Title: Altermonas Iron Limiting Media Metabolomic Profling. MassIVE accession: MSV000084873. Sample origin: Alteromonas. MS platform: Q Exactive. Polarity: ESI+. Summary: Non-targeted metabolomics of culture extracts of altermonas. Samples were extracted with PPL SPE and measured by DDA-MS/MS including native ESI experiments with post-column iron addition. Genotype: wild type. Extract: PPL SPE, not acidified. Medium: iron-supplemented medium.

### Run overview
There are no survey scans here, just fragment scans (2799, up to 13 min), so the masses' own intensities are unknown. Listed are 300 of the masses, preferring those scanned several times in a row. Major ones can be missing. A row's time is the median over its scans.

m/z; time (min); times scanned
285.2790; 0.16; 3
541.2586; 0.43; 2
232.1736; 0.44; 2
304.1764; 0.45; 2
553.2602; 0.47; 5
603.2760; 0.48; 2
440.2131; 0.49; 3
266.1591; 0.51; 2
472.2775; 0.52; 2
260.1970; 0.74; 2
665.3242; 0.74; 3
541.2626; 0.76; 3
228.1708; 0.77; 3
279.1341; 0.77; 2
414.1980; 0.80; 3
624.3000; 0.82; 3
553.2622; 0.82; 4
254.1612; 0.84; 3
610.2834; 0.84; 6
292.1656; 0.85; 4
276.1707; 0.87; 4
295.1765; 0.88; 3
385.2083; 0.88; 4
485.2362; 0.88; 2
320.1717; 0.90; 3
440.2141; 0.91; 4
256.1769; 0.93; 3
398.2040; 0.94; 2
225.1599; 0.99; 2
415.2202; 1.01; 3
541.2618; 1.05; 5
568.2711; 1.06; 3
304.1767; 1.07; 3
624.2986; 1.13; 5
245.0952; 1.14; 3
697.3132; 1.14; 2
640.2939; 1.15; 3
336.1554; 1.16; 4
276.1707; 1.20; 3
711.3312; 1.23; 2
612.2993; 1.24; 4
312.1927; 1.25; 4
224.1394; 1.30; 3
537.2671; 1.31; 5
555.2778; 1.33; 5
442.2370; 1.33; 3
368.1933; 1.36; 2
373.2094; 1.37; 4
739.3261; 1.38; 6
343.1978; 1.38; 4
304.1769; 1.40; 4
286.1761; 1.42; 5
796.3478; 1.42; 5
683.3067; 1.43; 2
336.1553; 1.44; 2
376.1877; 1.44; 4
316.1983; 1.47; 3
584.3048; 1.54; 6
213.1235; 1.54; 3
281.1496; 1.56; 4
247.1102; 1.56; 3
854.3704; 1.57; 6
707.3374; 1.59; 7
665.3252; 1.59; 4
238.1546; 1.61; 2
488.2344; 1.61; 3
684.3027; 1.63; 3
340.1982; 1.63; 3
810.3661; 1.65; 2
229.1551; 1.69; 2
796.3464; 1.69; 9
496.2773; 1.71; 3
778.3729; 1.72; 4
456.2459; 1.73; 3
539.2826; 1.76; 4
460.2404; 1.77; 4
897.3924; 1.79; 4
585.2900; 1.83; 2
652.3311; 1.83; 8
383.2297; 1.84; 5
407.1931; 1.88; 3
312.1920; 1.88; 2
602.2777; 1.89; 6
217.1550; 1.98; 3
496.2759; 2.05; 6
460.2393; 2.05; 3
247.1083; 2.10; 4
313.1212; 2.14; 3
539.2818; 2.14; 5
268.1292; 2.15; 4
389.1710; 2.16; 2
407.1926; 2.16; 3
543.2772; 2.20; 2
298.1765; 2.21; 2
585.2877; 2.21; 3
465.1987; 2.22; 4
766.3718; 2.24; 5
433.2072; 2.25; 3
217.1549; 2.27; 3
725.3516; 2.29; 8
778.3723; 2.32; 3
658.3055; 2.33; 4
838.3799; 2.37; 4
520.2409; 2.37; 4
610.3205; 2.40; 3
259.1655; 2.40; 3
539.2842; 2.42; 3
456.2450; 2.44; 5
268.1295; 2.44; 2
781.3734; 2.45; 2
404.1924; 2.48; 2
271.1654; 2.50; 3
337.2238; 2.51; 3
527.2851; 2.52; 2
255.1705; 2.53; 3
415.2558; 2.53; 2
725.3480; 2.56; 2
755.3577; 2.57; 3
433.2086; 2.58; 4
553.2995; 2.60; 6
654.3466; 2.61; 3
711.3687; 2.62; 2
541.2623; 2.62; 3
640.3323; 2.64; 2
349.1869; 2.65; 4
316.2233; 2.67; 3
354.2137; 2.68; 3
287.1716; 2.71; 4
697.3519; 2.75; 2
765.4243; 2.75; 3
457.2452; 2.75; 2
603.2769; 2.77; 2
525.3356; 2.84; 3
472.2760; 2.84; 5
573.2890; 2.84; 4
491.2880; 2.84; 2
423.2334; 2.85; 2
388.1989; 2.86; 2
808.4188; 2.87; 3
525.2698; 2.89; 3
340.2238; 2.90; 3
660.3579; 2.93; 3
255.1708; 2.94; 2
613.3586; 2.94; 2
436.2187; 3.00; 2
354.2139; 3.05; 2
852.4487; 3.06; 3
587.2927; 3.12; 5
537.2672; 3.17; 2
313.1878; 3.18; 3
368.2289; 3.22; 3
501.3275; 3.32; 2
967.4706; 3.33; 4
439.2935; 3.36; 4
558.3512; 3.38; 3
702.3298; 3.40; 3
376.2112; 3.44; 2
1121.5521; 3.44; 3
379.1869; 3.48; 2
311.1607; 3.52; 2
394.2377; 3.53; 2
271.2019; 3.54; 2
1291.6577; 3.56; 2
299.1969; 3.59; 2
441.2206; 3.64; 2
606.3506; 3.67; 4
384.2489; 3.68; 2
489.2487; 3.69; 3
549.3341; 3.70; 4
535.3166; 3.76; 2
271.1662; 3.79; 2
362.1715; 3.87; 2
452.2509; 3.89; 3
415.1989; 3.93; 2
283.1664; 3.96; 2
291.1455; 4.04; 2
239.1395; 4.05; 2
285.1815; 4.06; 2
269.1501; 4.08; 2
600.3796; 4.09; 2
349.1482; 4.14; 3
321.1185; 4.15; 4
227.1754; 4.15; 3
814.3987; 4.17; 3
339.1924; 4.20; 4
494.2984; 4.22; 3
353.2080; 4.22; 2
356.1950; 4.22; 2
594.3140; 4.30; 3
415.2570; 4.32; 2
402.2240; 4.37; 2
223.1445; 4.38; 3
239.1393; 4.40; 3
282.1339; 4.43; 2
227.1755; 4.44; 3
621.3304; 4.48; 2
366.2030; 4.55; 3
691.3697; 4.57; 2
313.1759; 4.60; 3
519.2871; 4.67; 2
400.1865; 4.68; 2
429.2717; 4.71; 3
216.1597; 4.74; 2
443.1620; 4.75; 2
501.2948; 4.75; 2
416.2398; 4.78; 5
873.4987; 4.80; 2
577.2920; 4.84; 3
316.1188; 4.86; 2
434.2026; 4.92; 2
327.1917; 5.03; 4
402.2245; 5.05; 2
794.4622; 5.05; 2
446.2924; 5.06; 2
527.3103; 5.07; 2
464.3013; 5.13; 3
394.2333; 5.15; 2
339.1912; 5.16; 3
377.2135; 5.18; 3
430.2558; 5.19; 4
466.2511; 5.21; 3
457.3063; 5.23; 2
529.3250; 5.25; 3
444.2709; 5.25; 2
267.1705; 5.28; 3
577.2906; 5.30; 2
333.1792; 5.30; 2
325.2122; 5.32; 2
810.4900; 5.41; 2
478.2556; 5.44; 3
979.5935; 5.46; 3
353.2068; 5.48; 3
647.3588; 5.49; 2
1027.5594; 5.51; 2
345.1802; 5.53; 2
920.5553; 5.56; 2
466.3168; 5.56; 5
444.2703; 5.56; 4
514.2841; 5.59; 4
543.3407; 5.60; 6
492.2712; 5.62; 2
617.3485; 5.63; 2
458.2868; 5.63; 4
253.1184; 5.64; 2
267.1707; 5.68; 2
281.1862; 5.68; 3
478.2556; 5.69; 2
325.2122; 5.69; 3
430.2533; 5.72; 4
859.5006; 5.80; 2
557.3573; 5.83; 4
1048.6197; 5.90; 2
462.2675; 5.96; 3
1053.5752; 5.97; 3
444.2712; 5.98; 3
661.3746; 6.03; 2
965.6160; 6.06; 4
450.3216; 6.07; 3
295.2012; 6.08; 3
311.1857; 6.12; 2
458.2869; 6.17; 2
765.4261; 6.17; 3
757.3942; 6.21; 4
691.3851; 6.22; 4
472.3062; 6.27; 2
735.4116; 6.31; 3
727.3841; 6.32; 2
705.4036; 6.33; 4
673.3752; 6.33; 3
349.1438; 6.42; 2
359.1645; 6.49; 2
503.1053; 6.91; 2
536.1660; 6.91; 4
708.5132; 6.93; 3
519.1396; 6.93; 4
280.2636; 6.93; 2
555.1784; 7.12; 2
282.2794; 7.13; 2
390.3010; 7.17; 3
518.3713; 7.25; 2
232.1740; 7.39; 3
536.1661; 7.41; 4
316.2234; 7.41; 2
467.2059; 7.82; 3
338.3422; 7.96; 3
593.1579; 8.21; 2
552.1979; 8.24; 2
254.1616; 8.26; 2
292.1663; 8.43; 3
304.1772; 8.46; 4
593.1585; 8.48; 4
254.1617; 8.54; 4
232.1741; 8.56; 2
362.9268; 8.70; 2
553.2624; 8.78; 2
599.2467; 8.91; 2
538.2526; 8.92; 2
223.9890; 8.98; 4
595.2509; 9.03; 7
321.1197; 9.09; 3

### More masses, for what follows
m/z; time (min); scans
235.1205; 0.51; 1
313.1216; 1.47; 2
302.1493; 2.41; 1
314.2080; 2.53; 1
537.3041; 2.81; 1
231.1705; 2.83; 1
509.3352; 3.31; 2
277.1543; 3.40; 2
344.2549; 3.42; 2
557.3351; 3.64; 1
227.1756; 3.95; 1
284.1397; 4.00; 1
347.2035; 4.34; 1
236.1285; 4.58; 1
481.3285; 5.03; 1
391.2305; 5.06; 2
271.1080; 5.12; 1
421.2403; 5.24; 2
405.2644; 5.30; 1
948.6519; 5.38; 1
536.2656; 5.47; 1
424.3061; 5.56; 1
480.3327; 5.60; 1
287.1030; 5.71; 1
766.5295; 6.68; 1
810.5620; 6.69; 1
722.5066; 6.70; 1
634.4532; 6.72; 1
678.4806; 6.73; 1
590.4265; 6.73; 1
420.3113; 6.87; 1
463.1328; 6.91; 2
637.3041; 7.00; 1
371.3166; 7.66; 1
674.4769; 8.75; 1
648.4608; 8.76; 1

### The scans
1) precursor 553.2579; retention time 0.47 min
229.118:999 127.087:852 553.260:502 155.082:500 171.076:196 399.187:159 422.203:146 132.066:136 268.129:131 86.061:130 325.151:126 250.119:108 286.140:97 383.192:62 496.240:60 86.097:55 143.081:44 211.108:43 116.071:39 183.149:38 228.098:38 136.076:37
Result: Tentatively NCC(=O)N1CCCC1C(=O)N1CC(O)CC1C(=O)NCC(=O)N1CCCC1C(=O)N1CC(O)CC1C(=O)O or a related isomer (C24H36N6O9, [M+H]+). (p = 0.55). Likely class: Carboxylic acids and derivatives.
Fragment ions:
  553.260: C24H37N6O9+ precursor
  496.240: C22H34N5O8+ (C2H3NO lost)
  422.203: C19H28N5O6+ (C5H9NO3 lost)
  399.187: C17H27N4O7+ (C7H10N2O2 lost)
  383.192: C17H27N4O6+ (C7H10N2O3 lost)
  286.140: C12H20N3O5+
  268.129: C12H18N3O4+
  250.119: C12H16N3O3+
  229.118: C10H17N2O4+
  211.108: C10H15N2O3+
  171.076: C7H11N2O3+
  155.082: C7H11N2O2+
  143.081: C6H11N2O2+
  132.066: C5H10NO3+
  127.087: C6H11N2O+
  86.097: C5H12N+
  86.061: C4H8NO+

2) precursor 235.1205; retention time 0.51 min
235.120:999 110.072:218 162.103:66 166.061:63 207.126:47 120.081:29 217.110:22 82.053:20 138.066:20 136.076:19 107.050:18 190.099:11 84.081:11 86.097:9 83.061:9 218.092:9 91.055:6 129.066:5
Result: Tentative: Cyclo(his-pro) (C11H14N4O2, [M+H]+), O=C1NC(Cc2cnc[nH]2)C(=O)N2CCCC12, or a close isomer.
Fragment ions:
  235.120: C11H15N4O2+ precursor
  190.099: C10H12N3O+ (CH3NO lost)
  166.061: C7H8N3O2+ (C4H7N lost)
  162.103: C9H12N3+ (C2H3NO2 lost)
  138.066: C6H8N3O+ (C5H7NO lost)
  110.072: C5H8N3+ (C6H7NO2 lost)

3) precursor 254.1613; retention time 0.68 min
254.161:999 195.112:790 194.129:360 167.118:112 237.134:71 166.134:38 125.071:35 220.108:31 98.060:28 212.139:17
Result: Tentatively Verpacamide A, NC(N)=NCCCC1NC(=O)C2CCCN2C1=O or a related isomer (C11H19N5O2, [M+H]+). (p = 0.60).
Fragment ions:
  254.161: C11H20N5O2+ precursor
  237.134: C11H17N4O2+ (NH3 lost)
  195.112: C10H15N2O2+ (CH5N3 lost)
  194.129: C10H16N3O+ (CH4N2O lost)
  167.118: C9H15N2O+ (C2H5N3O lost)
  166.134: C9H16N3+ (C2H4N2O2 lost)
  125.071: C6H9N2O+ (C5H11N3O lost)

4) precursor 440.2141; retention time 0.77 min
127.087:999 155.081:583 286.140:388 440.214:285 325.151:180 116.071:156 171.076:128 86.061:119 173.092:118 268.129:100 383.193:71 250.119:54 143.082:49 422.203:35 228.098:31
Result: Likely NCC(=O)N1CCCC1C(=O)N1CC(O)CC1C(=O)NCC(=O)N1CCCC1C(=O)O or a close isomer (C19H29N5O7, [M+H]+). (p = 0.72).
Fragment ions:
  440.214: C19H30N5O7+ precursor
  383.193: C17H27N4O6+ (C2H3NO lost)
  325.151: C14H21N4O5+ (C5H9NO2 lost)
  286.140: C12H20N3O5+ (C7H10N2O2 lost)
  268.129: C12H18N3O4+ (C7H12N2O3 lost)
  250.119: C12H16N3O3+ (C7H14N2O4 lost)
  173.092: C7H13N2O3+
  171.076: C7H11N2O3+
  155.081: C7H11N2O2+
  143.082: C6H11N2O2+
  127.087: C6H11N2O+
  116.071: C5H10NO2+
  86.061: C4H8NO+

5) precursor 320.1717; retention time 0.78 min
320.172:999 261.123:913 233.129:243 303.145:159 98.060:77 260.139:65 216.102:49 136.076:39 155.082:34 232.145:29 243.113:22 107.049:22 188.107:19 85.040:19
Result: Likely N=C(N)NCCCC1NC(=O)C(Cc2ccc(O)cc2)NC1=O or a close isomer (C15H21N5O3, [M+H]+). (p = 0.72). Likely class: Carboxylic acids and derivatives.
Fragment ions:
  320.172: C15H22N5O3+ precursor
  303.145: C15H19N4O3+ (NH3 lost)
  261.123: C14H17N2O3+ (CH5N3 lost)
  260.139: C14H18N3O2+ (CH4N2O lost)
  233.129: C13H17N2O2+ (C2H5N3O lost)
  216.102: C13H14NO2+ (C2H8N4O lost)
  136.076: C8H10NO+ (C7H12N4O2 lost)
  98.060: C5H8NO+

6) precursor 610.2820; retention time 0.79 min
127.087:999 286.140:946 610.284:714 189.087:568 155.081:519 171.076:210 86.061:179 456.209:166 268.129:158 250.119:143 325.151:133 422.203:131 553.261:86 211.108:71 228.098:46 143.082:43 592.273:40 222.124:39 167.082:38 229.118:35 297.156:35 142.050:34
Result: Tentatively NCC(=O)N1CCCC1C(=O)N1CC(O)CC1C(=O)NCC(=O)N1CCCC1C(=O)N1CC(O)CC1C(=O)NCC(=O)O or a related isomer (C26H39N7O10, [M+H]+). (p = 0.62).
Fragment ions:
  610.284: C26H40N7O10+ precursor
  553.261: C24H37N6O9+ (C2H3NO lost)
  456.209: C19H30N5O8+ (C7H10N2O2 lost)
  286.140: C12H20N3O5+
  268.129: C12H18N3O4+
  250.119: C12H16N3O3+
  228.098: C9H14N3O4+
  211.108: C10H15N2O3+
  189.087: C7H13N2O4+
  171.076: C7H11N2O3+
  155.081: C7H11N2O2+
  143.082: C6H11N2O2+
  127.087: C6H11N2O+
  86.061: C4H8NO+

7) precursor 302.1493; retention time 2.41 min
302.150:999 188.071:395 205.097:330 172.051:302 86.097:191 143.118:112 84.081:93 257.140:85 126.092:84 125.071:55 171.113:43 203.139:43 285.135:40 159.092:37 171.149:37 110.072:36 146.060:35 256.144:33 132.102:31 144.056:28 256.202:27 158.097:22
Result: Tentatively prolyltryptophan, O=C(O)C(Cc1c[nH]c2ccccc12)NC(=O)C1CCCN1 or a related isomer (C16H19N3O3, [M+H]+). (p = 0.69).
Fragment ions:
  302.150: C16H20N3O3+ precursor
  256.144: C15H18N3O+ (CH2O2 lost)
  205.097: C11H13N2O2+ (C5H7NO lost)
  188.071: C11H10NO2+ (C5H10N2O lost)
  172.051: C9H6N3O+ (C7H14O2 lost)
  171.113: C8H15N2O2+ (C8H5NO lost)
  159.092: C10H11N2+ (C6H9NO3 lost)
  158.097: C11H12N+ (C5H8N2O3 lost)
  146.060: C9H8NO+ (C7H12N2O2 lost)
  144.056: C8H6N3+ (C8H14O3 lost)
  143.118: C7H15N2O+ (C9H5NO2 lost)
  132.102: C6H14NO2+ (C10H6N2O lost)
  126.092: C7H12NO+ (C9H8N2O2 lost)
  125.071: C6H9N2O+ (C10H11NO2 lost)
  110.072: C5H8N3+ (C11H12O3 lost)
  86.097: C5H12N+
  84.081: C5H10N+

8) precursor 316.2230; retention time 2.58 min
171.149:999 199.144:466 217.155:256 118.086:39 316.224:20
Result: Tentatively CC(C)C(N)C(=O)NC(C(=O)NC(C(=O)O)C(C)C)C(C)C or a related isomer (C15H29N3O4, [M+H]+). (p = 0.51).
Ranked candidates for C15H29N3O4 [M+H]+:
  CC(C)C(N)C(=O)NC(C(=O)NC(C(=O)O)C(C)C)C(C)C 44%
  none of these 56%
Fragment ions:
  316.224: C15H30N3O4+ precursor
  217.155: C10H21N2O3+ (C5H9NO lost)
  199.144: C10H19N2O2+ (C5H11NO2 lost)
  171.149: C9H19N2O+ (C6H11NO3 lost)

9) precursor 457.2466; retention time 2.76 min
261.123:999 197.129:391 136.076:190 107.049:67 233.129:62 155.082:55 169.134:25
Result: Tentatively Mabetailiamide, CC(C)C1NC(=O)C2CCCN2C(=O)C(Cc2ccc(O)cc2)NC(=O)C2CCCN2C1=O or a related isomer (C24H32N4O5, [M+H]+). (p = 0.59).
Fragment ions:
  261.123: C14H17N2O3+ (C10H16N2O2 lost)
  233.129: C13H17N2O2+
  197.129: C10H17N2O2+
  155.082: C7H11N2O2+
  136.076: C8H10NO+
  107.049: C7H7O+

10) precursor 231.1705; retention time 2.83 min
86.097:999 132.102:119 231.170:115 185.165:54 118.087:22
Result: Tentatively H-Ile-Val-OH, CCC(C)C(N)C(=O)NC(C(=O)O)C(C)C or a related isomer (C11H22N2O3, [M+H]+). (p = 0.56).
Ranked candidates for C11H22N2O3 [M+H]+:
  H-Ile-Val-OH, CCC(C)C(N)C(=O)NC(C(=O)O)C(C)C 26%
  Leucylvaline, CC(C)CC(N)C(=O)NC(C(=O)O)C(C)C 6%
  none of these 68%
Fragment ions:
  231.170: C11H23N2O3+ precursor
  185.165: C10H21N2O+ (CH2O2 lost)
  132.102: C6H14NO2+ (C5H9NO lost)
  86.097: C5H12N+ (C6H11NO3 lost)

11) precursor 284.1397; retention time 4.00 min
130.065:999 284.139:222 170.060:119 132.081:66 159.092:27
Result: Level 2: cyclo(L-Trp-L-Pro) | C16H17N3O2 | [M+H]+ | O=C1NC(Cc2c[nH]c3ccccc23)C(=O)N2CCCC12.
Fragment ions:
  284.139: C16H18N3O2+ precursor
  170.060: C11H8NO+ (C5H10N2O lost)
  159.092: C10H11N2+ tryptophan immonium
  132.081: C9H10N+ (C7H8N2O2 lost)
  130.065: C9H8N+ indolylmethyl (quinolinium)

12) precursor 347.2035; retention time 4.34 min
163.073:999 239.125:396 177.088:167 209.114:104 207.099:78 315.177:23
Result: Tentatively COCNc1nc(N(COC)COC)nc(N(COC)COC)n1 (C13H26N6O5, [M+H]+). (p = 0.69). Likely class: Triazines.
Ranked candidates for C13H26N6O5 [M+H]+:
  COCNc1nc(N(COC)COC)nc(N(COC)COC)n1 69%
  none of these 31%
Fragment ions:
  209.114: C7H17N2O5+ (C6H10N4 lost)
  207.099: C7H15N2O5+ (C6H12N4 lost)
  177.088: C7H9N6+
  163.073: C6H7N6+

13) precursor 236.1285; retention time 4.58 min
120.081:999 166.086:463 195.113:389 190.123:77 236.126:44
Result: Level 2: Phe-C4:0 | C13H17NO3 | [M+H]+ | CCCC(=O)NC(Cc1ccccc1)C(=O)O.
Fragment ions:
  236.126: C13H18NO3+ precursor
  190.123: C12H16NO+ (CH2O2 lost)
  166.086: C9H12NO2+ (C4H6O lost)
  120.081: C8H10N+ phenylalanine immonium

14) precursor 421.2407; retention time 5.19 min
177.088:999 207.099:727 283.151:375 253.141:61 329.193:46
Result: Likely COCOCN(COC)c1nc(N(COC)COC)nc(N(COC)COC)n1 (C16H32N6O7, [M+H]+). (p = 0.76).
Ranked candidates for C16H32N6O7 [M+H]+:
  COCOCN(COC)c1nc(N(COC)COC)nc(N(COC)COC)n1 76%
  none of these 24%
Fragment ions:
  329.193: C13H25N6O4+ (C3H8O3 lost)
  283.151: C10H23N2O7+ (C6H10N4 lost)
  253.141: C9H21N2O6+ (C7H12N4O lost)
  177.088: C7H9N6+

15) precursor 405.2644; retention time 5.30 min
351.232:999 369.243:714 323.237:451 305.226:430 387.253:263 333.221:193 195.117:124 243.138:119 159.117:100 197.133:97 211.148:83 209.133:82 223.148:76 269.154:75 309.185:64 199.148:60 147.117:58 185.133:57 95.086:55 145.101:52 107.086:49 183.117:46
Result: Neutral formula C24H36O5 ([M+H]+); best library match 3a-7,12-diketo-cholanic-acid, SMILES C12CC(=O)C3C(CC(=O)C4(C)C(C(C)CCC(=O)O)CCC34)C1(C)CCC(O)C2.
Fragment ions:
  387.253: C24H35O4+ (H2O lost)
  369.243: C24H33O3+ (2 H2O lost)
  351.232: C24H31O2+ (3 H2O lost)
  333.221: C24H29O+
  323.237: C23H31O+
  309.185: C21H25O2+
  305.226: C23H29+
  243.138: C16H19O2+ (C8H18O3 lost)
  211.148: C16H19+ (C8H18O5 lost)
  209.133: C16H17+
  199.148: C15H19+
  197.133: C15H17+
  195.117: C15H15+
  185.133: C14H17+
  183.117: C14H15+
  159.117: C12H15+
  147.117: C11H15+
  145.101: C11H13+
  107.086: C8H11+
  95.086: C7H11+

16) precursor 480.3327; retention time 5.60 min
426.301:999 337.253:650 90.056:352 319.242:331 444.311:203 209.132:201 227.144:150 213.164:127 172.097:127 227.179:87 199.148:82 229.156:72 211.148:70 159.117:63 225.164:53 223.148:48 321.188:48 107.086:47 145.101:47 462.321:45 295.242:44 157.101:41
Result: Putatively Ala-CA (C27H45NO6, [M+H]+): CC(NC(=O)CCC(C)C1CCC2C3C(O)CC4CC(O)CCC4(C)C3CC(O)C12C)C(=O)O.
Fragment ions:
  462.321: C27H44NO5+ (H2O lost)
  444.311: C27H42NO4+ (2 H2O lost)
  426.301: C27H40NO3+ (3 H2O lost)
  337.253: C24H33O+
  319.242: C24H31+
  227.179: C17H23+
  227.144: C16H19O+
  225.164: C17H21+
  223.148: C17H19+
  213.164: C16H21+
  211.148: C16H19+
  209.132: C16H17+
  199.148: C15H19+
  172.097: C8H14NO3+
  159.117: C12H15+
  157.101: C12H13+
  145.101: C11H13+
  107.086: C8H11+
  90.056: C3H8NO2+

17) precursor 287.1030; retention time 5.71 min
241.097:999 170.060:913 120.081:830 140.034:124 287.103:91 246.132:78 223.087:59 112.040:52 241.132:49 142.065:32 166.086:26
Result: Tentatively O=C(NC(Cc1ccccc1)C(=O)O)c1ncccc1O (C15H14N2O4, [M+H]+). (p = 0.53).
Ranked candidates for C15H14N2O4 [M+H]+:
  O=C(NC(Cc1ccccc1)C(=O)O)c1ncccc1O 53%
  O=C(NC(Cc1ccccc1)C(=O)O)c1ccc[nH]c1=O 3%
  none of these 44%
Fragment ions:
  287.103: C15H15N2O4+ precursor
  241.097: C14H13N2O2+ (CH2O2 lost)
  223.087: C14H11N2O+ (CH2O2 + H2O lost)
  170.060: C11H8NO+ (C4H7NO3 lost)
  140.034: C6H6NO3+ (C9H9NO lost)
  120.081: C8H10N+ (C7H5NO4 lost)
  112.040: C5H6NO2+ (C10H9NO2 lost)

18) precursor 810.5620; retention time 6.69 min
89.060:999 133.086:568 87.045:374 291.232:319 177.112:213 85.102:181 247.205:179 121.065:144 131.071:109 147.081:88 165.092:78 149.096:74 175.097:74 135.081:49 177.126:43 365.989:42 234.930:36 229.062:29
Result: Tentatively CCCCCCCCCc1ccc(OCCOCCOCCOCCOCCOCCOCCOCCOCCOCCOCCOCCOCCO)cc1 or a related isomer (C41H76O14, [M+NH4]+). (p = 0.52).
Ranked candidates for C41H76O14 [M+NH4]+:
  CCCCCCCCCc1ccc(OCCOCCOCCOCCOCCOCCOCCOCCOCCOCCOCCOCCOCCO)cc1 23%
  CCCCCCC(C)(C)c1ccc(OCCOCCOCCOCCOCCOCCOCCOCCOCCOCCOCCOCCOCCO)cc1 5%
  CCC(C)CCC(CC)c1ccc(OCCOCCOCCOCCOCCOCCOCCOCCOCCOCCOCCOCCOCCO)cc1 5%
  CCCCCC(C)(CC)c1ccc(OCCOCCOCCOCCOCCOCCOCCOCCOCCOCCOCCOCCOCCO)cc1 3%
  none of these 64%
Fragment ions:
  291.232: C19H31O2+
  247.205: C17H27O+
  177.112: C8H17O4+
  175.097: C8H15O4+
  165.092: C10H13O2+
  149.096: C10H13O+
  147.081: C10H11O+
  135.081: C9H11O+
  133.086: C6H13O3+
  131.071: C6H11O3+
  121.065: C8H9O+
  89.060: C4H9O2+
  87.045: C4H7O2+
  85.102: C6H13+

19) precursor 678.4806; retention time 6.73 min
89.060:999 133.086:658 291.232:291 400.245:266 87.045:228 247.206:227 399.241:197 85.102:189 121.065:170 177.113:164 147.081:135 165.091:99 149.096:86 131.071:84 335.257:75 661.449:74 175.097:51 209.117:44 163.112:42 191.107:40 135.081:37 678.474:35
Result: Tentatively CCCCCCCCCc1ccc(OCCOCCOCCOCCOCCOCCOCCOCCOCCOCCO)cc1 or a related isomer (C35H64O11, [M+NH4]+). (p = 0.52).
Ranked candidates for C35H64O11 [M+NH4]+:
  CCCCCCCCCc1ccc(OCCOCCOCCOCCOCCOCCOCCOCCOCCOCCO)cc1 18%
  CCCCCCC(C)(C)c1ccc(OCCOCCOCCOCCOCCOCCOCCOCCOCCOCCO)cc1 14%
  CC(C)CC(C)CC(C)c1ccc(OCCOCCOCCOCCOCCOCCOCCOCCOCCOCCO)cc1 6%
  none of these 62%
Fragment ions:
  678.474: C35H68NO11+ precursor
  661.449: C35H65O11+ (NH3 lost)
  400.245: C21H36O7+•
  335.257: C21H35O3+
  291.232: C19H31O2+
  247.206: C17H27O+
  209.117: C12H17O3+
  191.107: C12H15O2+
  177.113: C8H17O4+
  175.097: C8H15O4+
  165.091: C10H13O2+
  163.112: C11H15O+
  149.096: C10H13O+
  147.081: C10H11O+
  133.086: C6H13O3+
  131.071: C6H11O3+
  121.065: C8H9O+
  89.060: C4H9O2+
  87.045: C4H7O2+
  85.102: C6H13+

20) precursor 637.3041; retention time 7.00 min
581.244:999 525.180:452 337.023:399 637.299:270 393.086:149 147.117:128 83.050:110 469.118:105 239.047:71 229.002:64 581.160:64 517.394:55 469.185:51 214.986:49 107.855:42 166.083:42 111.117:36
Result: Tentatively CC(C)(C)c1ccc(OP2(=O)OCC3(CO2)COP(=O)(Oc2ccc(C(C)(C)C)cc2C(C)(C)C)OC3)c(C(C)(C)C)c1 (C33H50O8P2, [M+H]+). (p = 0.64).
Ranked candidates for C33H50O8P2 [M+H]+:
  CC(C)(C)c1ccc(OP2(=O)OCC3(CO2)COP(=O)(Oc2ccc(C(C)(C)C)cc2C(C)(C)C)OC3)c(C(C)(C)C)c1 64%
  none of these 36%
Fragment ions:
  637.299: C33H51O8P2+ precursor
  581.244: C29H43O8P2+ (C4H8 lost)
  525.180: C25H35O8P2+ (C8H16 lost)
  469.118: C21H27O8P2+ (C12H24 lost)
  393.086: C15H23O8P2+
  337.023: C11H15O8P2+
  239.047: C11H12O4P+
  229.002: C5H11O6P2+
  214.986: C4H9O6P2+
  147.117: C11H15+
  83.050: C5H7O+

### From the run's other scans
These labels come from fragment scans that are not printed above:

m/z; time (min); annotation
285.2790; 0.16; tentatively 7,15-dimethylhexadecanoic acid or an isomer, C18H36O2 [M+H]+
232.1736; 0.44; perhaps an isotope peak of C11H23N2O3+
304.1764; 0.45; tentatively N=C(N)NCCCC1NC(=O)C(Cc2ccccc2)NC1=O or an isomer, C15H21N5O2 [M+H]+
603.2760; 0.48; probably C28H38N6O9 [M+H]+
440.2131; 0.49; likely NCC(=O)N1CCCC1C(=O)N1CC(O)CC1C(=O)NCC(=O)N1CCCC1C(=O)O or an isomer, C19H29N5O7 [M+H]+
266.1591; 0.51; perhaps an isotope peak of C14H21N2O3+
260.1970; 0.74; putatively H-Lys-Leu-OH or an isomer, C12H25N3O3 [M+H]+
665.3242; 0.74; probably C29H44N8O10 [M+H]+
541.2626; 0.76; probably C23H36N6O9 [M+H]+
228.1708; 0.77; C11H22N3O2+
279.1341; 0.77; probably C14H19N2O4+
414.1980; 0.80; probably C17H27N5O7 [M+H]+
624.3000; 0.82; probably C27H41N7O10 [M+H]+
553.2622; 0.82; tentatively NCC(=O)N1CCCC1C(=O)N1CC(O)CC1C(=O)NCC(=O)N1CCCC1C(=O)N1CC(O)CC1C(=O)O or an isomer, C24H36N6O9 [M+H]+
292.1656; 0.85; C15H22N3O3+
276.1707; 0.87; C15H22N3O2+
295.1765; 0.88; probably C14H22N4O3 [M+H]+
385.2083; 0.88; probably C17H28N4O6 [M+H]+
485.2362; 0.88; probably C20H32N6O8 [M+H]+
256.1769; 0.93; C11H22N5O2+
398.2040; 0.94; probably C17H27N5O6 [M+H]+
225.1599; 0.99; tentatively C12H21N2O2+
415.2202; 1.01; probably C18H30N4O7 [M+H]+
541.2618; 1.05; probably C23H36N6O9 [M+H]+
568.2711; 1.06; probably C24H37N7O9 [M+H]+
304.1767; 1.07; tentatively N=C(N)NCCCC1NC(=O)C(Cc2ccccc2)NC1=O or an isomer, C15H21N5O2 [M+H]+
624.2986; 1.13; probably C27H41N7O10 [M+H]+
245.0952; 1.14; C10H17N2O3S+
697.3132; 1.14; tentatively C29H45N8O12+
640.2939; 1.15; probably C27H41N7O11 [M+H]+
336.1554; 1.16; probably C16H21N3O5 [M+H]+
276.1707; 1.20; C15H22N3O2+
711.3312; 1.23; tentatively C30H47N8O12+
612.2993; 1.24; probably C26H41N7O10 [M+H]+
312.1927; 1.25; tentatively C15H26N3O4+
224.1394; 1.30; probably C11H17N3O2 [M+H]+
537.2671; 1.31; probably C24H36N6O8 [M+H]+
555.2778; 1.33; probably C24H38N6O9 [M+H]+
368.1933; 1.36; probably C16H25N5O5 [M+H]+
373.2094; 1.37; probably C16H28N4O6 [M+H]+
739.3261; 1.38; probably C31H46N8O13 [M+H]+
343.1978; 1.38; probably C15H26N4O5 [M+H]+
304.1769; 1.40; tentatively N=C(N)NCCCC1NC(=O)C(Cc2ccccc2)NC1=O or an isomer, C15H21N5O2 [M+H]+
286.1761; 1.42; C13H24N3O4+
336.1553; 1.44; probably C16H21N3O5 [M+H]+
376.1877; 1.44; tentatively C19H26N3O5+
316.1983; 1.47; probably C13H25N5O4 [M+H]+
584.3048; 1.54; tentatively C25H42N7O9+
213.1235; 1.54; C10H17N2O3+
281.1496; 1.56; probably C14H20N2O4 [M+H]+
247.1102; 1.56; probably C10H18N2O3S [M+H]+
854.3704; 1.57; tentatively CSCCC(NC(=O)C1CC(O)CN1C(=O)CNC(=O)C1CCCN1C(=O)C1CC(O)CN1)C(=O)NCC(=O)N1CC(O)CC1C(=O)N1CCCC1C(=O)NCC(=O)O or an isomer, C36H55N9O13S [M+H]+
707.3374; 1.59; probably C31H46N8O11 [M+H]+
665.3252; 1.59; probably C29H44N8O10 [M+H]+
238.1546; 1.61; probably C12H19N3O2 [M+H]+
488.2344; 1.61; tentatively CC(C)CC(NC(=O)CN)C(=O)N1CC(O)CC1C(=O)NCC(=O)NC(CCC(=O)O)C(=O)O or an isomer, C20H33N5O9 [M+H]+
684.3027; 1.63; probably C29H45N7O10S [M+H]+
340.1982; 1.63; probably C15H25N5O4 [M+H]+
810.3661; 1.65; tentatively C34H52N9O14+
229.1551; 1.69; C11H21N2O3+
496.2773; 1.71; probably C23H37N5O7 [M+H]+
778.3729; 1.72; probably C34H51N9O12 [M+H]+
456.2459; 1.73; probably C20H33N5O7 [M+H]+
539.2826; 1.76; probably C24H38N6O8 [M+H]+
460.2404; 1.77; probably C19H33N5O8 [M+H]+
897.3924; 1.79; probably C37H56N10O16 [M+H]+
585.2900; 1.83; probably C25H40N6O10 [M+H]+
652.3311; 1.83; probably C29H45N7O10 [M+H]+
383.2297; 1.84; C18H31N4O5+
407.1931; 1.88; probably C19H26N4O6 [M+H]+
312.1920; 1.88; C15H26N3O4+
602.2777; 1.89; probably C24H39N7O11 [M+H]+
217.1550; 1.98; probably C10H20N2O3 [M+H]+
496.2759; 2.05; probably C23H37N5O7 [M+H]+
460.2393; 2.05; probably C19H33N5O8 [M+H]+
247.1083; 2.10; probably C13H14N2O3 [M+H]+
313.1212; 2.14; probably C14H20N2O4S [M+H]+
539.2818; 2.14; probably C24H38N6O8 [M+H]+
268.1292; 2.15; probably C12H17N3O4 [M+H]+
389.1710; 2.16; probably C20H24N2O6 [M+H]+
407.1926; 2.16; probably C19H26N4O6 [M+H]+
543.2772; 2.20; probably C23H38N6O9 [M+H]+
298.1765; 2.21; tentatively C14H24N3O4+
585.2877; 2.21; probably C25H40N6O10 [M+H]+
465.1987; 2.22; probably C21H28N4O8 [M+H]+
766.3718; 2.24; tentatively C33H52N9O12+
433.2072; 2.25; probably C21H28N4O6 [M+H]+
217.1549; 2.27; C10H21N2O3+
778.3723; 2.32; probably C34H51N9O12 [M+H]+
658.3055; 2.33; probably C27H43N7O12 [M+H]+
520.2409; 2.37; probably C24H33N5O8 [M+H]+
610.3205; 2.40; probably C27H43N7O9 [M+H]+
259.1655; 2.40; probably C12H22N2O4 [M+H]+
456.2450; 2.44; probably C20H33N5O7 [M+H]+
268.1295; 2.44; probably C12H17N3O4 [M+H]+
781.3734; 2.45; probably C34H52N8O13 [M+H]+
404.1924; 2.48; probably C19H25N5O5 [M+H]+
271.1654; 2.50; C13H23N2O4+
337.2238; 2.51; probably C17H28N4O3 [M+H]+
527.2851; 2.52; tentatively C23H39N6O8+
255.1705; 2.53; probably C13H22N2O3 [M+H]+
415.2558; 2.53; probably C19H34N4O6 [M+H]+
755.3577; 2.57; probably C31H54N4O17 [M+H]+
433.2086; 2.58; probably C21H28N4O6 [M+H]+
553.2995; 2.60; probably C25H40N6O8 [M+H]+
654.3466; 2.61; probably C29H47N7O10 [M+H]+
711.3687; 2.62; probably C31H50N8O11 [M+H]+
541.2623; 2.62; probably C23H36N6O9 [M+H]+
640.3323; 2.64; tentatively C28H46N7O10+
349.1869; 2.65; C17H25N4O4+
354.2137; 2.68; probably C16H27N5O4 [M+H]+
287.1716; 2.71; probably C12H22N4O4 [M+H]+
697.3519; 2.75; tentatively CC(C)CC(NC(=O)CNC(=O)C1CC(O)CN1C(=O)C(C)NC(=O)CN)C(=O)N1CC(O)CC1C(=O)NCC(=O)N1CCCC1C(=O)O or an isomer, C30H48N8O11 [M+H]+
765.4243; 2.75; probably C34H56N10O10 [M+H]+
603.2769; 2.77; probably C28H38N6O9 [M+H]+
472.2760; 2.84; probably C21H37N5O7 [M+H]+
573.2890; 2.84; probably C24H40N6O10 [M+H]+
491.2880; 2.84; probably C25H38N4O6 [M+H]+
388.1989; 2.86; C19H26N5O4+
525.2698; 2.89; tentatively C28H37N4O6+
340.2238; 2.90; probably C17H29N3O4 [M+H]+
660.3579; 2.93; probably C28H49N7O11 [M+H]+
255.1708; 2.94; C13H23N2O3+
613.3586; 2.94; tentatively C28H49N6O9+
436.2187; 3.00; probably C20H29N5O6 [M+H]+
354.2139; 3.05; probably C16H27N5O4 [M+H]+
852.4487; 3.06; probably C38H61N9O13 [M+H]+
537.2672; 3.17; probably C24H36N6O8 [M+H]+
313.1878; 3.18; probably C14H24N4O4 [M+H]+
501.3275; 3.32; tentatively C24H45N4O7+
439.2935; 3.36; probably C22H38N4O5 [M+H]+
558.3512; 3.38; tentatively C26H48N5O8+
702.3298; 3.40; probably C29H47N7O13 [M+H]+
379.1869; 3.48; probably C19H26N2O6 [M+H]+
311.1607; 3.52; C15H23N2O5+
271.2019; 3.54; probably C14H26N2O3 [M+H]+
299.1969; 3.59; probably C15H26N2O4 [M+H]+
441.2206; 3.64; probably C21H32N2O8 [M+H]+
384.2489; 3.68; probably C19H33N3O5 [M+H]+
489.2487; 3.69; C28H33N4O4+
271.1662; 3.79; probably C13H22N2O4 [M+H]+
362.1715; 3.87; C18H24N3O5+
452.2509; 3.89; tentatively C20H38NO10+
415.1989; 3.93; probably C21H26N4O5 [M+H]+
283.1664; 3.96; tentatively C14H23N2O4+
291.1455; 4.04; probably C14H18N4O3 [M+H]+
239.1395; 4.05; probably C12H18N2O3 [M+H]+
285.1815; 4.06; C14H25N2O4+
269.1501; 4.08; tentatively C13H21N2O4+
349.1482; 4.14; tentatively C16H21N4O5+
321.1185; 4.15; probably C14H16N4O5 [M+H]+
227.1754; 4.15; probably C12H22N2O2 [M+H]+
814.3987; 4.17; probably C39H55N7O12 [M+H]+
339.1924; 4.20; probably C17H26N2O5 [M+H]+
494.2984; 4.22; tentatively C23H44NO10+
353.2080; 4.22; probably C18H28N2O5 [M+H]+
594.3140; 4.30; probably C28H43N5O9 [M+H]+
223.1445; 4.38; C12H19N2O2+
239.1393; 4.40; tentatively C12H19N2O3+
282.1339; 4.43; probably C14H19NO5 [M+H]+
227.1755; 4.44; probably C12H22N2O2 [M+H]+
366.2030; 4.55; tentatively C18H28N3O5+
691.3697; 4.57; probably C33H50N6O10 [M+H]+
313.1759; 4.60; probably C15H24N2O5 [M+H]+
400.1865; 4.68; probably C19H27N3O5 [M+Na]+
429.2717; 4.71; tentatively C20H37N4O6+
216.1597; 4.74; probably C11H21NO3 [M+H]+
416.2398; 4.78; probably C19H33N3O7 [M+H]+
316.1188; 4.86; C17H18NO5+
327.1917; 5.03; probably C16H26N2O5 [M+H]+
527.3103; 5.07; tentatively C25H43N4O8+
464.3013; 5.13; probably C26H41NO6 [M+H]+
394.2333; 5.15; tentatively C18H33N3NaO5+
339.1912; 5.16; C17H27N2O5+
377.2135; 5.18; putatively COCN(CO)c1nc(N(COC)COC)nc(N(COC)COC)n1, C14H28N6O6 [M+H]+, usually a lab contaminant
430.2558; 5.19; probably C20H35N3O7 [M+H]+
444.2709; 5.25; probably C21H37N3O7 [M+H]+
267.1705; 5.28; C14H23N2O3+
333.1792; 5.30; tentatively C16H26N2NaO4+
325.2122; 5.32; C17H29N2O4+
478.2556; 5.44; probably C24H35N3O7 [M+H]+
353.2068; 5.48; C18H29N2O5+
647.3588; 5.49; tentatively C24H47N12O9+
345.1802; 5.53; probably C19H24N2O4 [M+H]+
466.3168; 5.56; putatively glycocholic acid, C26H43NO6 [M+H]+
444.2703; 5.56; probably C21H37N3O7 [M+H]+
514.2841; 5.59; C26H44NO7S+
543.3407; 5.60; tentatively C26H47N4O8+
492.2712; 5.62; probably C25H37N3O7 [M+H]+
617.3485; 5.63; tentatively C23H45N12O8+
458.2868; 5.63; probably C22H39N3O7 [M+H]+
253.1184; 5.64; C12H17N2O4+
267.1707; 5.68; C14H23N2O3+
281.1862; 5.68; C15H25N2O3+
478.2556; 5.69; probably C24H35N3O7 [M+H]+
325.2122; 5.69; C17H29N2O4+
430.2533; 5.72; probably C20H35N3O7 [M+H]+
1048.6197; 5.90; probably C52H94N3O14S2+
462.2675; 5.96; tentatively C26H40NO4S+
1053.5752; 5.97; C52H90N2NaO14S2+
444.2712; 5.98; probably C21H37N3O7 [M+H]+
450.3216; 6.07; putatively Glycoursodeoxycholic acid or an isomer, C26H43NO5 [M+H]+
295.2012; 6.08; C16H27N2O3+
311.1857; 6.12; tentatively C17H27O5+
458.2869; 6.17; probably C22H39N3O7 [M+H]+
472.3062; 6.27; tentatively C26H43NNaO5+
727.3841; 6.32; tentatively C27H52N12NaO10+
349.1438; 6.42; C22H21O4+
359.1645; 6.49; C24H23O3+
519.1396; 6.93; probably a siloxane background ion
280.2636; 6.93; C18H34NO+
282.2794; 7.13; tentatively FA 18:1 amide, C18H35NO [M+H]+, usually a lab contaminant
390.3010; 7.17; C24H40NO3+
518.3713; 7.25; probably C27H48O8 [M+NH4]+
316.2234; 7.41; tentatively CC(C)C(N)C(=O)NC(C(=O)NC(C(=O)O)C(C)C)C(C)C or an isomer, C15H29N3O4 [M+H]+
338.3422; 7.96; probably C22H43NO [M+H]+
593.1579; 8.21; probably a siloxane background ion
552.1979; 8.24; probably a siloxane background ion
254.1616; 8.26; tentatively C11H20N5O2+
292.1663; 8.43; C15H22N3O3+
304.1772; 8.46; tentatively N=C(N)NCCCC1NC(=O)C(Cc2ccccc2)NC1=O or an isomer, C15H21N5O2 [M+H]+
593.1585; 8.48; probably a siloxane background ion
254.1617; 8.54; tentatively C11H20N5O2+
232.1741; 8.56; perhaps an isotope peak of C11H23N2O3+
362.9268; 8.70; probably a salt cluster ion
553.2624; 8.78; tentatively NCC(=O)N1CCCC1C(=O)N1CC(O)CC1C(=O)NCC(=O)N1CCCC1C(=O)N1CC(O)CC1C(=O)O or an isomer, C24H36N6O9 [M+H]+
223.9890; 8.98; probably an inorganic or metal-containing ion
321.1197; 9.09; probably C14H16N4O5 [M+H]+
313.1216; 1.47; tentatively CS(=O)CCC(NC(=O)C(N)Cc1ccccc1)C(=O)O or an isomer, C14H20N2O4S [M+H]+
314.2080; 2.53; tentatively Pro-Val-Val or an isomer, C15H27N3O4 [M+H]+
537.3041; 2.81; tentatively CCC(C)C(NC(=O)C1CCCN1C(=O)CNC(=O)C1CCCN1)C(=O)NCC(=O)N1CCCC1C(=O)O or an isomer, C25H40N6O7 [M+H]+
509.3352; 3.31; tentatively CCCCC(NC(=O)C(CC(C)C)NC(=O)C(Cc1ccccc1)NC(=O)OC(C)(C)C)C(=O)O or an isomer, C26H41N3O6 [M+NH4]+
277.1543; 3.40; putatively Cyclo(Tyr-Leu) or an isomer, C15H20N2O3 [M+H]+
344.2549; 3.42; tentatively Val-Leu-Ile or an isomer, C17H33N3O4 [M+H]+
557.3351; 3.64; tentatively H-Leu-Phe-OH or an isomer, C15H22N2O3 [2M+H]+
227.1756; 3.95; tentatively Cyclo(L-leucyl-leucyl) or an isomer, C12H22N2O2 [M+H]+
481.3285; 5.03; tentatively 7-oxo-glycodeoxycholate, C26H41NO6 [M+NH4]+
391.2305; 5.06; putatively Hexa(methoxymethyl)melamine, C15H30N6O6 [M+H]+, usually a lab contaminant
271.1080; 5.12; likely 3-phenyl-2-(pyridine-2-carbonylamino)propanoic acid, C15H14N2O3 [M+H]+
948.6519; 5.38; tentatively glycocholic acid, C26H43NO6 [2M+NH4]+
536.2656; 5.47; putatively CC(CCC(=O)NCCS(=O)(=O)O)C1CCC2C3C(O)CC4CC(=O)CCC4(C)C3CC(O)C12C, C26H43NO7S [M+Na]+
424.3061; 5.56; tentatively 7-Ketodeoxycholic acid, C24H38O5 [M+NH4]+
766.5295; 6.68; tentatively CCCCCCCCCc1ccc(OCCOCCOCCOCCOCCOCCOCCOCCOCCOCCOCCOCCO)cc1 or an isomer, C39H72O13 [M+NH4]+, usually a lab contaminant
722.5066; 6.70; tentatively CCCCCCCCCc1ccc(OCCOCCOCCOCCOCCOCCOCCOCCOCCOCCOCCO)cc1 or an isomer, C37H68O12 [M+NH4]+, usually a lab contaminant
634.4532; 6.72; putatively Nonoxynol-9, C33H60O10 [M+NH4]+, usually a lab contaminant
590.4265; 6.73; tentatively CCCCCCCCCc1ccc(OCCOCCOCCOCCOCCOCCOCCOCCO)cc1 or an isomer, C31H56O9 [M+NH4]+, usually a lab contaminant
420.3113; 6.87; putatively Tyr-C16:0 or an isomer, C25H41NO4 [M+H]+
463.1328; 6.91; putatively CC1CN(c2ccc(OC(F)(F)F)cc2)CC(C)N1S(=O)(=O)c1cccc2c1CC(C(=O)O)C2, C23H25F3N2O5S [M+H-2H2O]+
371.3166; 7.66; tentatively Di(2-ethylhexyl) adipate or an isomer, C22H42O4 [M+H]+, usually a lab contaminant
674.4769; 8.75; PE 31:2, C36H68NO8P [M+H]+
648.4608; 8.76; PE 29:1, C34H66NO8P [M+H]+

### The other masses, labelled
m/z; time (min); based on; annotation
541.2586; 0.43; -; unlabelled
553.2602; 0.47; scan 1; tentatively NCC(=O)N1CCCC1C(=O)N1CC(O)CC1C(=O)NCC(=O)N1CCCC1C(=O)N1CC(O)CC1C(=O)O or an isomer, C24H36N6O9 [M+H]+
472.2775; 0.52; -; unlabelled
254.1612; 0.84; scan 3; tentatively Verpacamide A or an isomer, C11H19N5O2 [M+H]+
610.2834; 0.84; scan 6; tentatively NCC(=O)N1CCCC1C(=O)N1CC(O)CC1C(=O)NCC(=O)N1CCCC1C(=O)N1CC(O)CC1C(=O)NCC(=O)O or an isomer, C26H39N7O10 [M+H]+
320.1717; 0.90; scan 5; likely N=C(N)NCCCC1NC(=O)C(Cc2ccc(O)cc2)NC1=O or an isomer, C15H21N5O3 [M+H]+
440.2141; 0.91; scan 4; likely NCC(=O)N1CCCC1C(=O)N1CC(O)CC1C(=O)NCC(=O)N1CCCC1C(=O)O or an isomer, C19H29N5O7 [M+H]+
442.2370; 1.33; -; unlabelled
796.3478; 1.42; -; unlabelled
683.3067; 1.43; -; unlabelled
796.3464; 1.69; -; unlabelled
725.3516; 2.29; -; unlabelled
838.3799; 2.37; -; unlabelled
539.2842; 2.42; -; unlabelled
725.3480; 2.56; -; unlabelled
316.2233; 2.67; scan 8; tentatively CC(C)C(N)C(=O)NC(C(=O)NC(C(=O)O)C(C)C)C(C)C or an isomer, C15H29N3O4 [M+H]+
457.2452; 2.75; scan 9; tentatively Mabetailiamide or an isomer, C24H32N4O5 [M+H]+
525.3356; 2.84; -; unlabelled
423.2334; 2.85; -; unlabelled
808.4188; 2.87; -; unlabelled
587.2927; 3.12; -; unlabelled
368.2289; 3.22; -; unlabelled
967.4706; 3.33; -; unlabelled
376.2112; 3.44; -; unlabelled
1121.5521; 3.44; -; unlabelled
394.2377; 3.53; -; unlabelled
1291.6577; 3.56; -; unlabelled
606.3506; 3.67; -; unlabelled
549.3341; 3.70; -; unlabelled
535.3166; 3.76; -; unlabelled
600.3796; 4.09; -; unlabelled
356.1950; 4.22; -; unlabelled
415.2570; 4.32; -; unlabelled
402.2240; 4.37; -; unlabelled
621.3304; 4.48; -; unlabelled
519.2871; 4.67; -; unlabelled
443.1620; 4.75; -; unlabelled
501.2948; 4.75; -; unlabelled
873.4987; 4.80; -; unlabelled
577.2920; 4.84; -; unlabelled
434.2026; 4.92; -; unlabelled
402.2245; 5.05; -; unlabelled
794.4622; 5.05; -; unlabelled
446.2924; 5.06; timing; probably [M+H-H2O]+ of the molecule that gives 481.3285 (tentatively 7-oxo-glycodeoxycholate)
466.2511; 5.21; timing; probably [M+Na]+ of the molecule that gives 444.2709 (C21H37N3O7)
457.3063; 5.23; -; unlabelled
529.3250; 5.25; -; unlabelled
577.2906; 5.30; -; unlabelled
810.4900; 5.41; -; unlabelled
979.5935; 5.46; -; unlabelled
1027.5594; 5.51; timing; probably [2M+H]+ of the molecule that gives 536.2656 (C26H43NO7S)
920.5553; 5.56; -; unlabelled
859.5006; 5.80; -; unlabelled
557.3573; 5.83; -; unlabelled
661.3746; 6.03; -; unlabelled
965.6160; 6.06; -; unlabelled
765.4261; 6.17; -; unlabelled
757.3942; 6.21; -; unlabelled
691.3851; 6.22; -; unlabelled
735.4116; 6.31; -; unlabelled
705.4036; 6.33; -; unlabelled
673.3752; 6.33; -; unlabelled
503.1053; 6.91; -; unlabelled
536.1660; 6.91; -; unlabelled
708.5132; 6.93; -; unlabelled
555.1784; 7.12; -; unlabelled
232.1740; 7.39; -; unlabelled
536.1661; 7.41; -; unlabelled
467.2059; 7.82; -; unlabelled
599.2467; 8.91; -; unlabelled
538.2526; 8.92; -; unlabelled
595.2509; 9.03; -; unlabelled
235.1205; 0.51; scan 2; tentatively Cyclo(his-pro) or an isomer, C11H14N4O2 [M+H]+
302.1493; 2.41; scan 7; tentatively prolyltryptophan or an isomer, C16H19N3O3 [M+H]+
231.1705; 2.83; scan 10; tentatively H-Ile-Val-OH or an isomer, C11H22N2O3 [M+H]+
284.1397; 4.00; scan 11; putatively cyclo(L-Trp-L-Pro), C16H17N3O2 [M+H]+
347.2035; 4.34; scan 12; tentatively COCNc1nc(N(COC)COC)nc(N(COC)COC)n1, C13H26N6O5 [M+H]+, usually a lab contaminant
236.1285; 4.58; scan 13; putatively Phe-C4:0, C13H17NO3 [M+H]+
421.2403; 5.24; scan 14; likely COCOCN(COC)c1nc(N(COC)COC)nc(N(COC)COC)n1, C16H32N6O7 [M+H]+, usually a lab contaminant
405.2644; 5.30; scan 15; putatively 3a-7,12-diketo-cholanic-acid, C24H36O5 [M+H]+
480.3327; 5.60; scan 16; putatively Ala-CA, C27H45NO6 [M+H]+
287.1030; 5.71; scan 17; tentatively O=C(NC(Cc1ccccc1)C(=O)O)c1ncccc1O, C15H14N2O4 [M+H]+
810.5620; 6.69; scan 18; tentatively CCCCCCCCCc1ccc(OCCOCCOCCOCCOCCOCCOCCOCCOCCOCCOCCOCCOCCO)cc1 or an isomer, C41H76O14 [M+NH4]+, usually a lab contaminant
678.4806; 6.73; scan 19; tentatively CCCCCCCCCc1ccc(OCCOCCOCCOCCOCCOCCOCCOCCOCCOCCO)cc1 or an isomer, C35H64O11 [M+NH4]+, usually a lab contaminant
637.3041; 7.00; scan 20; tentatively CC(C)(C)c1ccc(OP2(=O)OCC3(CO2)COP(=O)(Oc2ccc(C(C)(C)C)cc2C(C)(C)C)OC3)c(C(C)(C)C)c1, C33H50O8P2 [M+H]+, usually a lab contaminant

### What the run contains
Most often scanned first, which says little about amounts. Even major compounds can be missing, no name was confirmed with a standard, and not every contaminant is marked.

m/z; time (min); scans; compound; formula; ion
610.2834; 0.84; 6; tentatively NCC(=O)N1CCCC1C(=O)N1CC(O)CC1C(=O)NCC(=O)N1CCCC1C(=O)N1CC(O)CC1C(=O)NCC(=O)O or an isomer; C26H39N7O10; [M+H]+
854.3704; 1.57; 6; tentatively CSCCC(NC(=O)C1CC(O)CN1C(=O)CNC(=O)C1CCCN1C(=O)C1CC(O)CN1)C(=O)NCC(=O)N1CC(O)CC1C(=O)N1CCCC1C(=O)NCC(=O)O or an isomer; C36H55N9O13S; [M+H]+
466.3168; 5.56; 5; putatively glycocholic acid; C26H43NO6; [M+H]+
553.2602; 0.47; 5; tentatively NCC(=O)N1CCCC1C(=O)N1CC(O)CC1C(=O)NCC(=O)N1CCCC1C(=O)N1CC(O)CC1C(=O)O or an isomer; C24H36N6O9; [M+H]+
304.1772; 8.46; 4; tentatively N=C(N)NCCCC1NC(=O)C(Cc2ccccc2)NC1=O or an isomer; C15H21N5O2; [M+H]+
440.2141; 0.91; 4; likely NCC(=O)N1CCCC1C(=O)N1CC(O)CC1C(=O)NCC(=O)N1CCCC1C(=O)O or an isomer; C19H29N5O7; [M+H]+
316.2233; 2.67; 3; tentatively CC(C)C(N)C(=O)NC(C(=O)NC(C(=O)O)C(C)C)C(C)C or an isomer; C15H29N3O4; [M+H]+
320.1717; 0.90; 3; likely N=C(N)NCCCC1NC(=O)C(Cc2ccc(O)cc2)NC1=O or an isomer; C15H21N5O3; [M+H]+
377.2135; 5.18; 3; putatively COCN(CO)c1nc(N(COC)COC)nc(N(COC)COC)n1, usually a lab contaminant; C14H28N6O6; [M+H]+
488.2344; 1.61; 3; tentatively CC(C)CC(NC(=O)CN)C(=O)N1CC(O)CC1C(=O)NCC(=O)NC(CCC(=O)O)C(=O)O or an isomer; C20H33N5O9; [M+H]+
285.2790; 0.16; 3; tentatively 7,15-dimethylhexadecanoic acid or an isomer; C18H36O2; [M+H]+
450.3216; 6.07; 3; putatively Glycoursodeoxycholic acid or an isomer; C26H43NO5; [M+H]+
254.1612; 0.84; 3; tentatively Verpacamide A or an isomer; C11H19N5O2; [M+H]+
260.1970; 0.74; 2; putatively H-Lys-Leu-OH or an isomer; C12H25N3O3; [M+H]+
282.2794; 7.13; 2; tentatively FA 18:1 amide, usually a lab contaminant; C18H35NO; [M+H]+
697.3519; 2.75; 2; tentatively CC(C)CC(NC(=O)CNC(=O)C1CC(O)CN1C(=O)C(C)NC(=O)CN)C(=O)N1CC(O)CC1C(=O)NCC(=O)N1CCCC1C(=O)O or an isomer; C30H48N8O11; [M+H]+
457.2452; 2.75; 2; tentatively Mabetailiamide or an isomer; C24H32N4O5; [M+H]+
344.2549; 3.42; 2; tentatively Val-Leu-Ile or an isomer; C17H33N3O4; [M+H]+
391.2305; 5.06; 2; putatively Hexa(methoxymethyl)melamine, usually a lab contaminant; C15H30N6O6; [M+H]+
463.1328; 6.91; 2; putatively CC1CN(c2ccc(OC(F)(F)F)cc2)CC(C)N1S(=O)(=O)c1cccc2c1CC(C(=O)O)C2; C23H25F3N2O5S; [M+H-2H2O]+
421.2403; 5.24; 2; likely COCOCN(COC)c1nc(N(COC)COC)nc(N(COC)COC)n1, usually a lab contaminant; C16H32N6O7; [M+H]+
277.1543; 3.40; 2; putatively Cyclo(Tyr-Leu) or an isomer; C15H20N2O3; [M+H]+
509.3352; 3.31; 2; tentatively CCCCC(NC(=O)C(CC(C)C)NC(=O)C(Cc1ccccc1)NC(=O)OC(C)(C)C)C(=O)O or an isomer; C26H41N3O6; [M+NH4]+
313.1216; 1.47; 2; tentatively CS(=O)CCC(NC(=O)C(N)Cc1ccccc1)C(=O)O or an isomer; C14H20N2O4S; [M+H]+
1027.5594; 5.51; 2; putatively CC(CCC(=O)NCCS(=O)(=O)O)C1CCC2C3C(O)CC4CC(=O)CCC4(C)C3CC(O)C12C; C26H43NO7S; probably [2M+H]+
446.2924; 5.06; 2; tentatively 7-oxo-glycodeoxycholate; C26H41NO6; probably [M+H-H2O]+
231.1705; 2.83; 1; tentatively H-Ile-Val-OH or an isomer; C11H22N2O3; [M+H]+
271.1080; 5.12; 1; likely 3-phenyl-2-(pyridine-2-carbonylamino)propanoic acid; C15H14N2O3; [M+H]+
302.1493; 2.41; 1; tentatively prolyltryptophan or an isomer; C16H19N3O3; [M+H]+
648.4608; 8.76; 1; PE 29:1; C34H66NO8P; [M+H]+
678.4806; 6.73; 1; tentatively CCCCCCCCCc1ccc(OCCOCCOCCOCCOCCOCCOCCOCCOCCOCCO)cc1 or an isomer, usually a lab contaminant; C35H64O11; [M+NH4]+
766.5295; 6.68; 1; tentatively CCCCCCCCCc1ccc(OCCOCCOCCOCCOCCOCCOCCOCCOCCOCCOCCOCCO)cc1 or an isomer, usually a lab contaminant; C39H72O13; [M+NH4]+
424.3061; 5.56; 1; tentatively 7-Ketodeoxycholic acid; C24H38O5; [M+NH4]+
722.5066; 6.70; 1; tentatively CCCCCCCCCc1ccc(OCCOCCOCCOCCOCCOCCOCCOCCOCCOCCOCCO)cc1 or an isomer, usually a lab contaminant; C37H68O12; [M+NH4]+
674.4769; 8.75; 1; PE 31:2; C36H68NO8P; [M+H]+
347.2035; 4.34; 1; tentatively COCNc1nc(N(COC)COC)nc(N(COC)COC)n1, usually a lab contaminant; C13H26N6O5; [M+H]+
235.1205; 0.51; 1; tentatively Cyclo(his-pro) or an isomer; C11H14N4O2; [M+H]+
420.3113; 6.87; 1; putatively Tyr-C16:0 or an isomer; C25H41NO4; [M+H]+
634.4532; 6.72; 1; putatively Nonoxynol-9, usually a lab contaminant; C33H60O10; [M+NH4]+
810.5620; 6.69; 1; tentatively CCCCCCCCCc1ccc(OCCOCCOCCOCCOCCOCCOCCOCCOCCOCCOCCOCCOCCO)cc1 or an isomer, usually a lab contaminant; C41H76O14; [M+NH4]+
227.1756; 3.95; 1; tentatively Cyclo(L-leucyl-leucyl) or an isomer; C12H22N2O2; [M+H]+
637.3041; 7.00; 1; tentatively CC(C)(C)c1ccc(OP2(=O)OCC3(CO2)COP(=O)(Oc2ccc(C(C)(C)C)cc2C(C)(C)C)OC3)c(C(C)(C)C)c1, usually a lab contaminant; C33H50O8P2; [M+H]+
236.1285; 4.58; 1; putatively Phe-C4:0; C13H17NO3; [M+H]+
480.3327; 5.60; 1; putatively Ala-CA; C27H45NO6; [M+H]+
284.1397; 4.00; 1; putatively cyclo(L-Trp-L-Pro); C16H17N3O2; [M+H]+
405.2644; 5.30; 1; putatively 3a-7,12-diketo-cholanic-acid; C24H36O5; [M+H]+
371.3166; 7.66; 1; tentatively Di(2-ethylhexyl) adipate or an isomer, usually a lab contaminant; C22H42O4; [M+H]+
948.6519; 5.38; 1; tentatively glycocholic acid; C26H43NO6; [2M+NH4]+
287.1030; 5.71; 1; tentatively O=C(NC(Cc1ccccc1)C(=O)O)c1ncccc1O; C15H14N2O4; [M+H]+
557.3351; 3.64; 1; tentatively H-Leu-Phe-OH or an isomer; C15H22N2O3; [2M+H]+
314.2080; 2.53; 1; tentatively Pro-Val-Val or an isomer; C15H27N3O4; [M+H]+
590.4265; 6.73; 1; tentatively CCCCCCCCCc1ccc(OCCOCCOCCOCCOCCOCCOCCOCCO)cc1 or an isomer, usually a lab contaminant; C31H56O9; [M+NH4]+
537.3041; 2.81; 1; tentatively CCC(C)C(NC(=O)C1CCCN1C(=O)CNC(=O)C1CCCN1)C(=O)NCC(=O)N1CCCC1C(=O)O or an isomer; C25H40N6O7; [M+H]+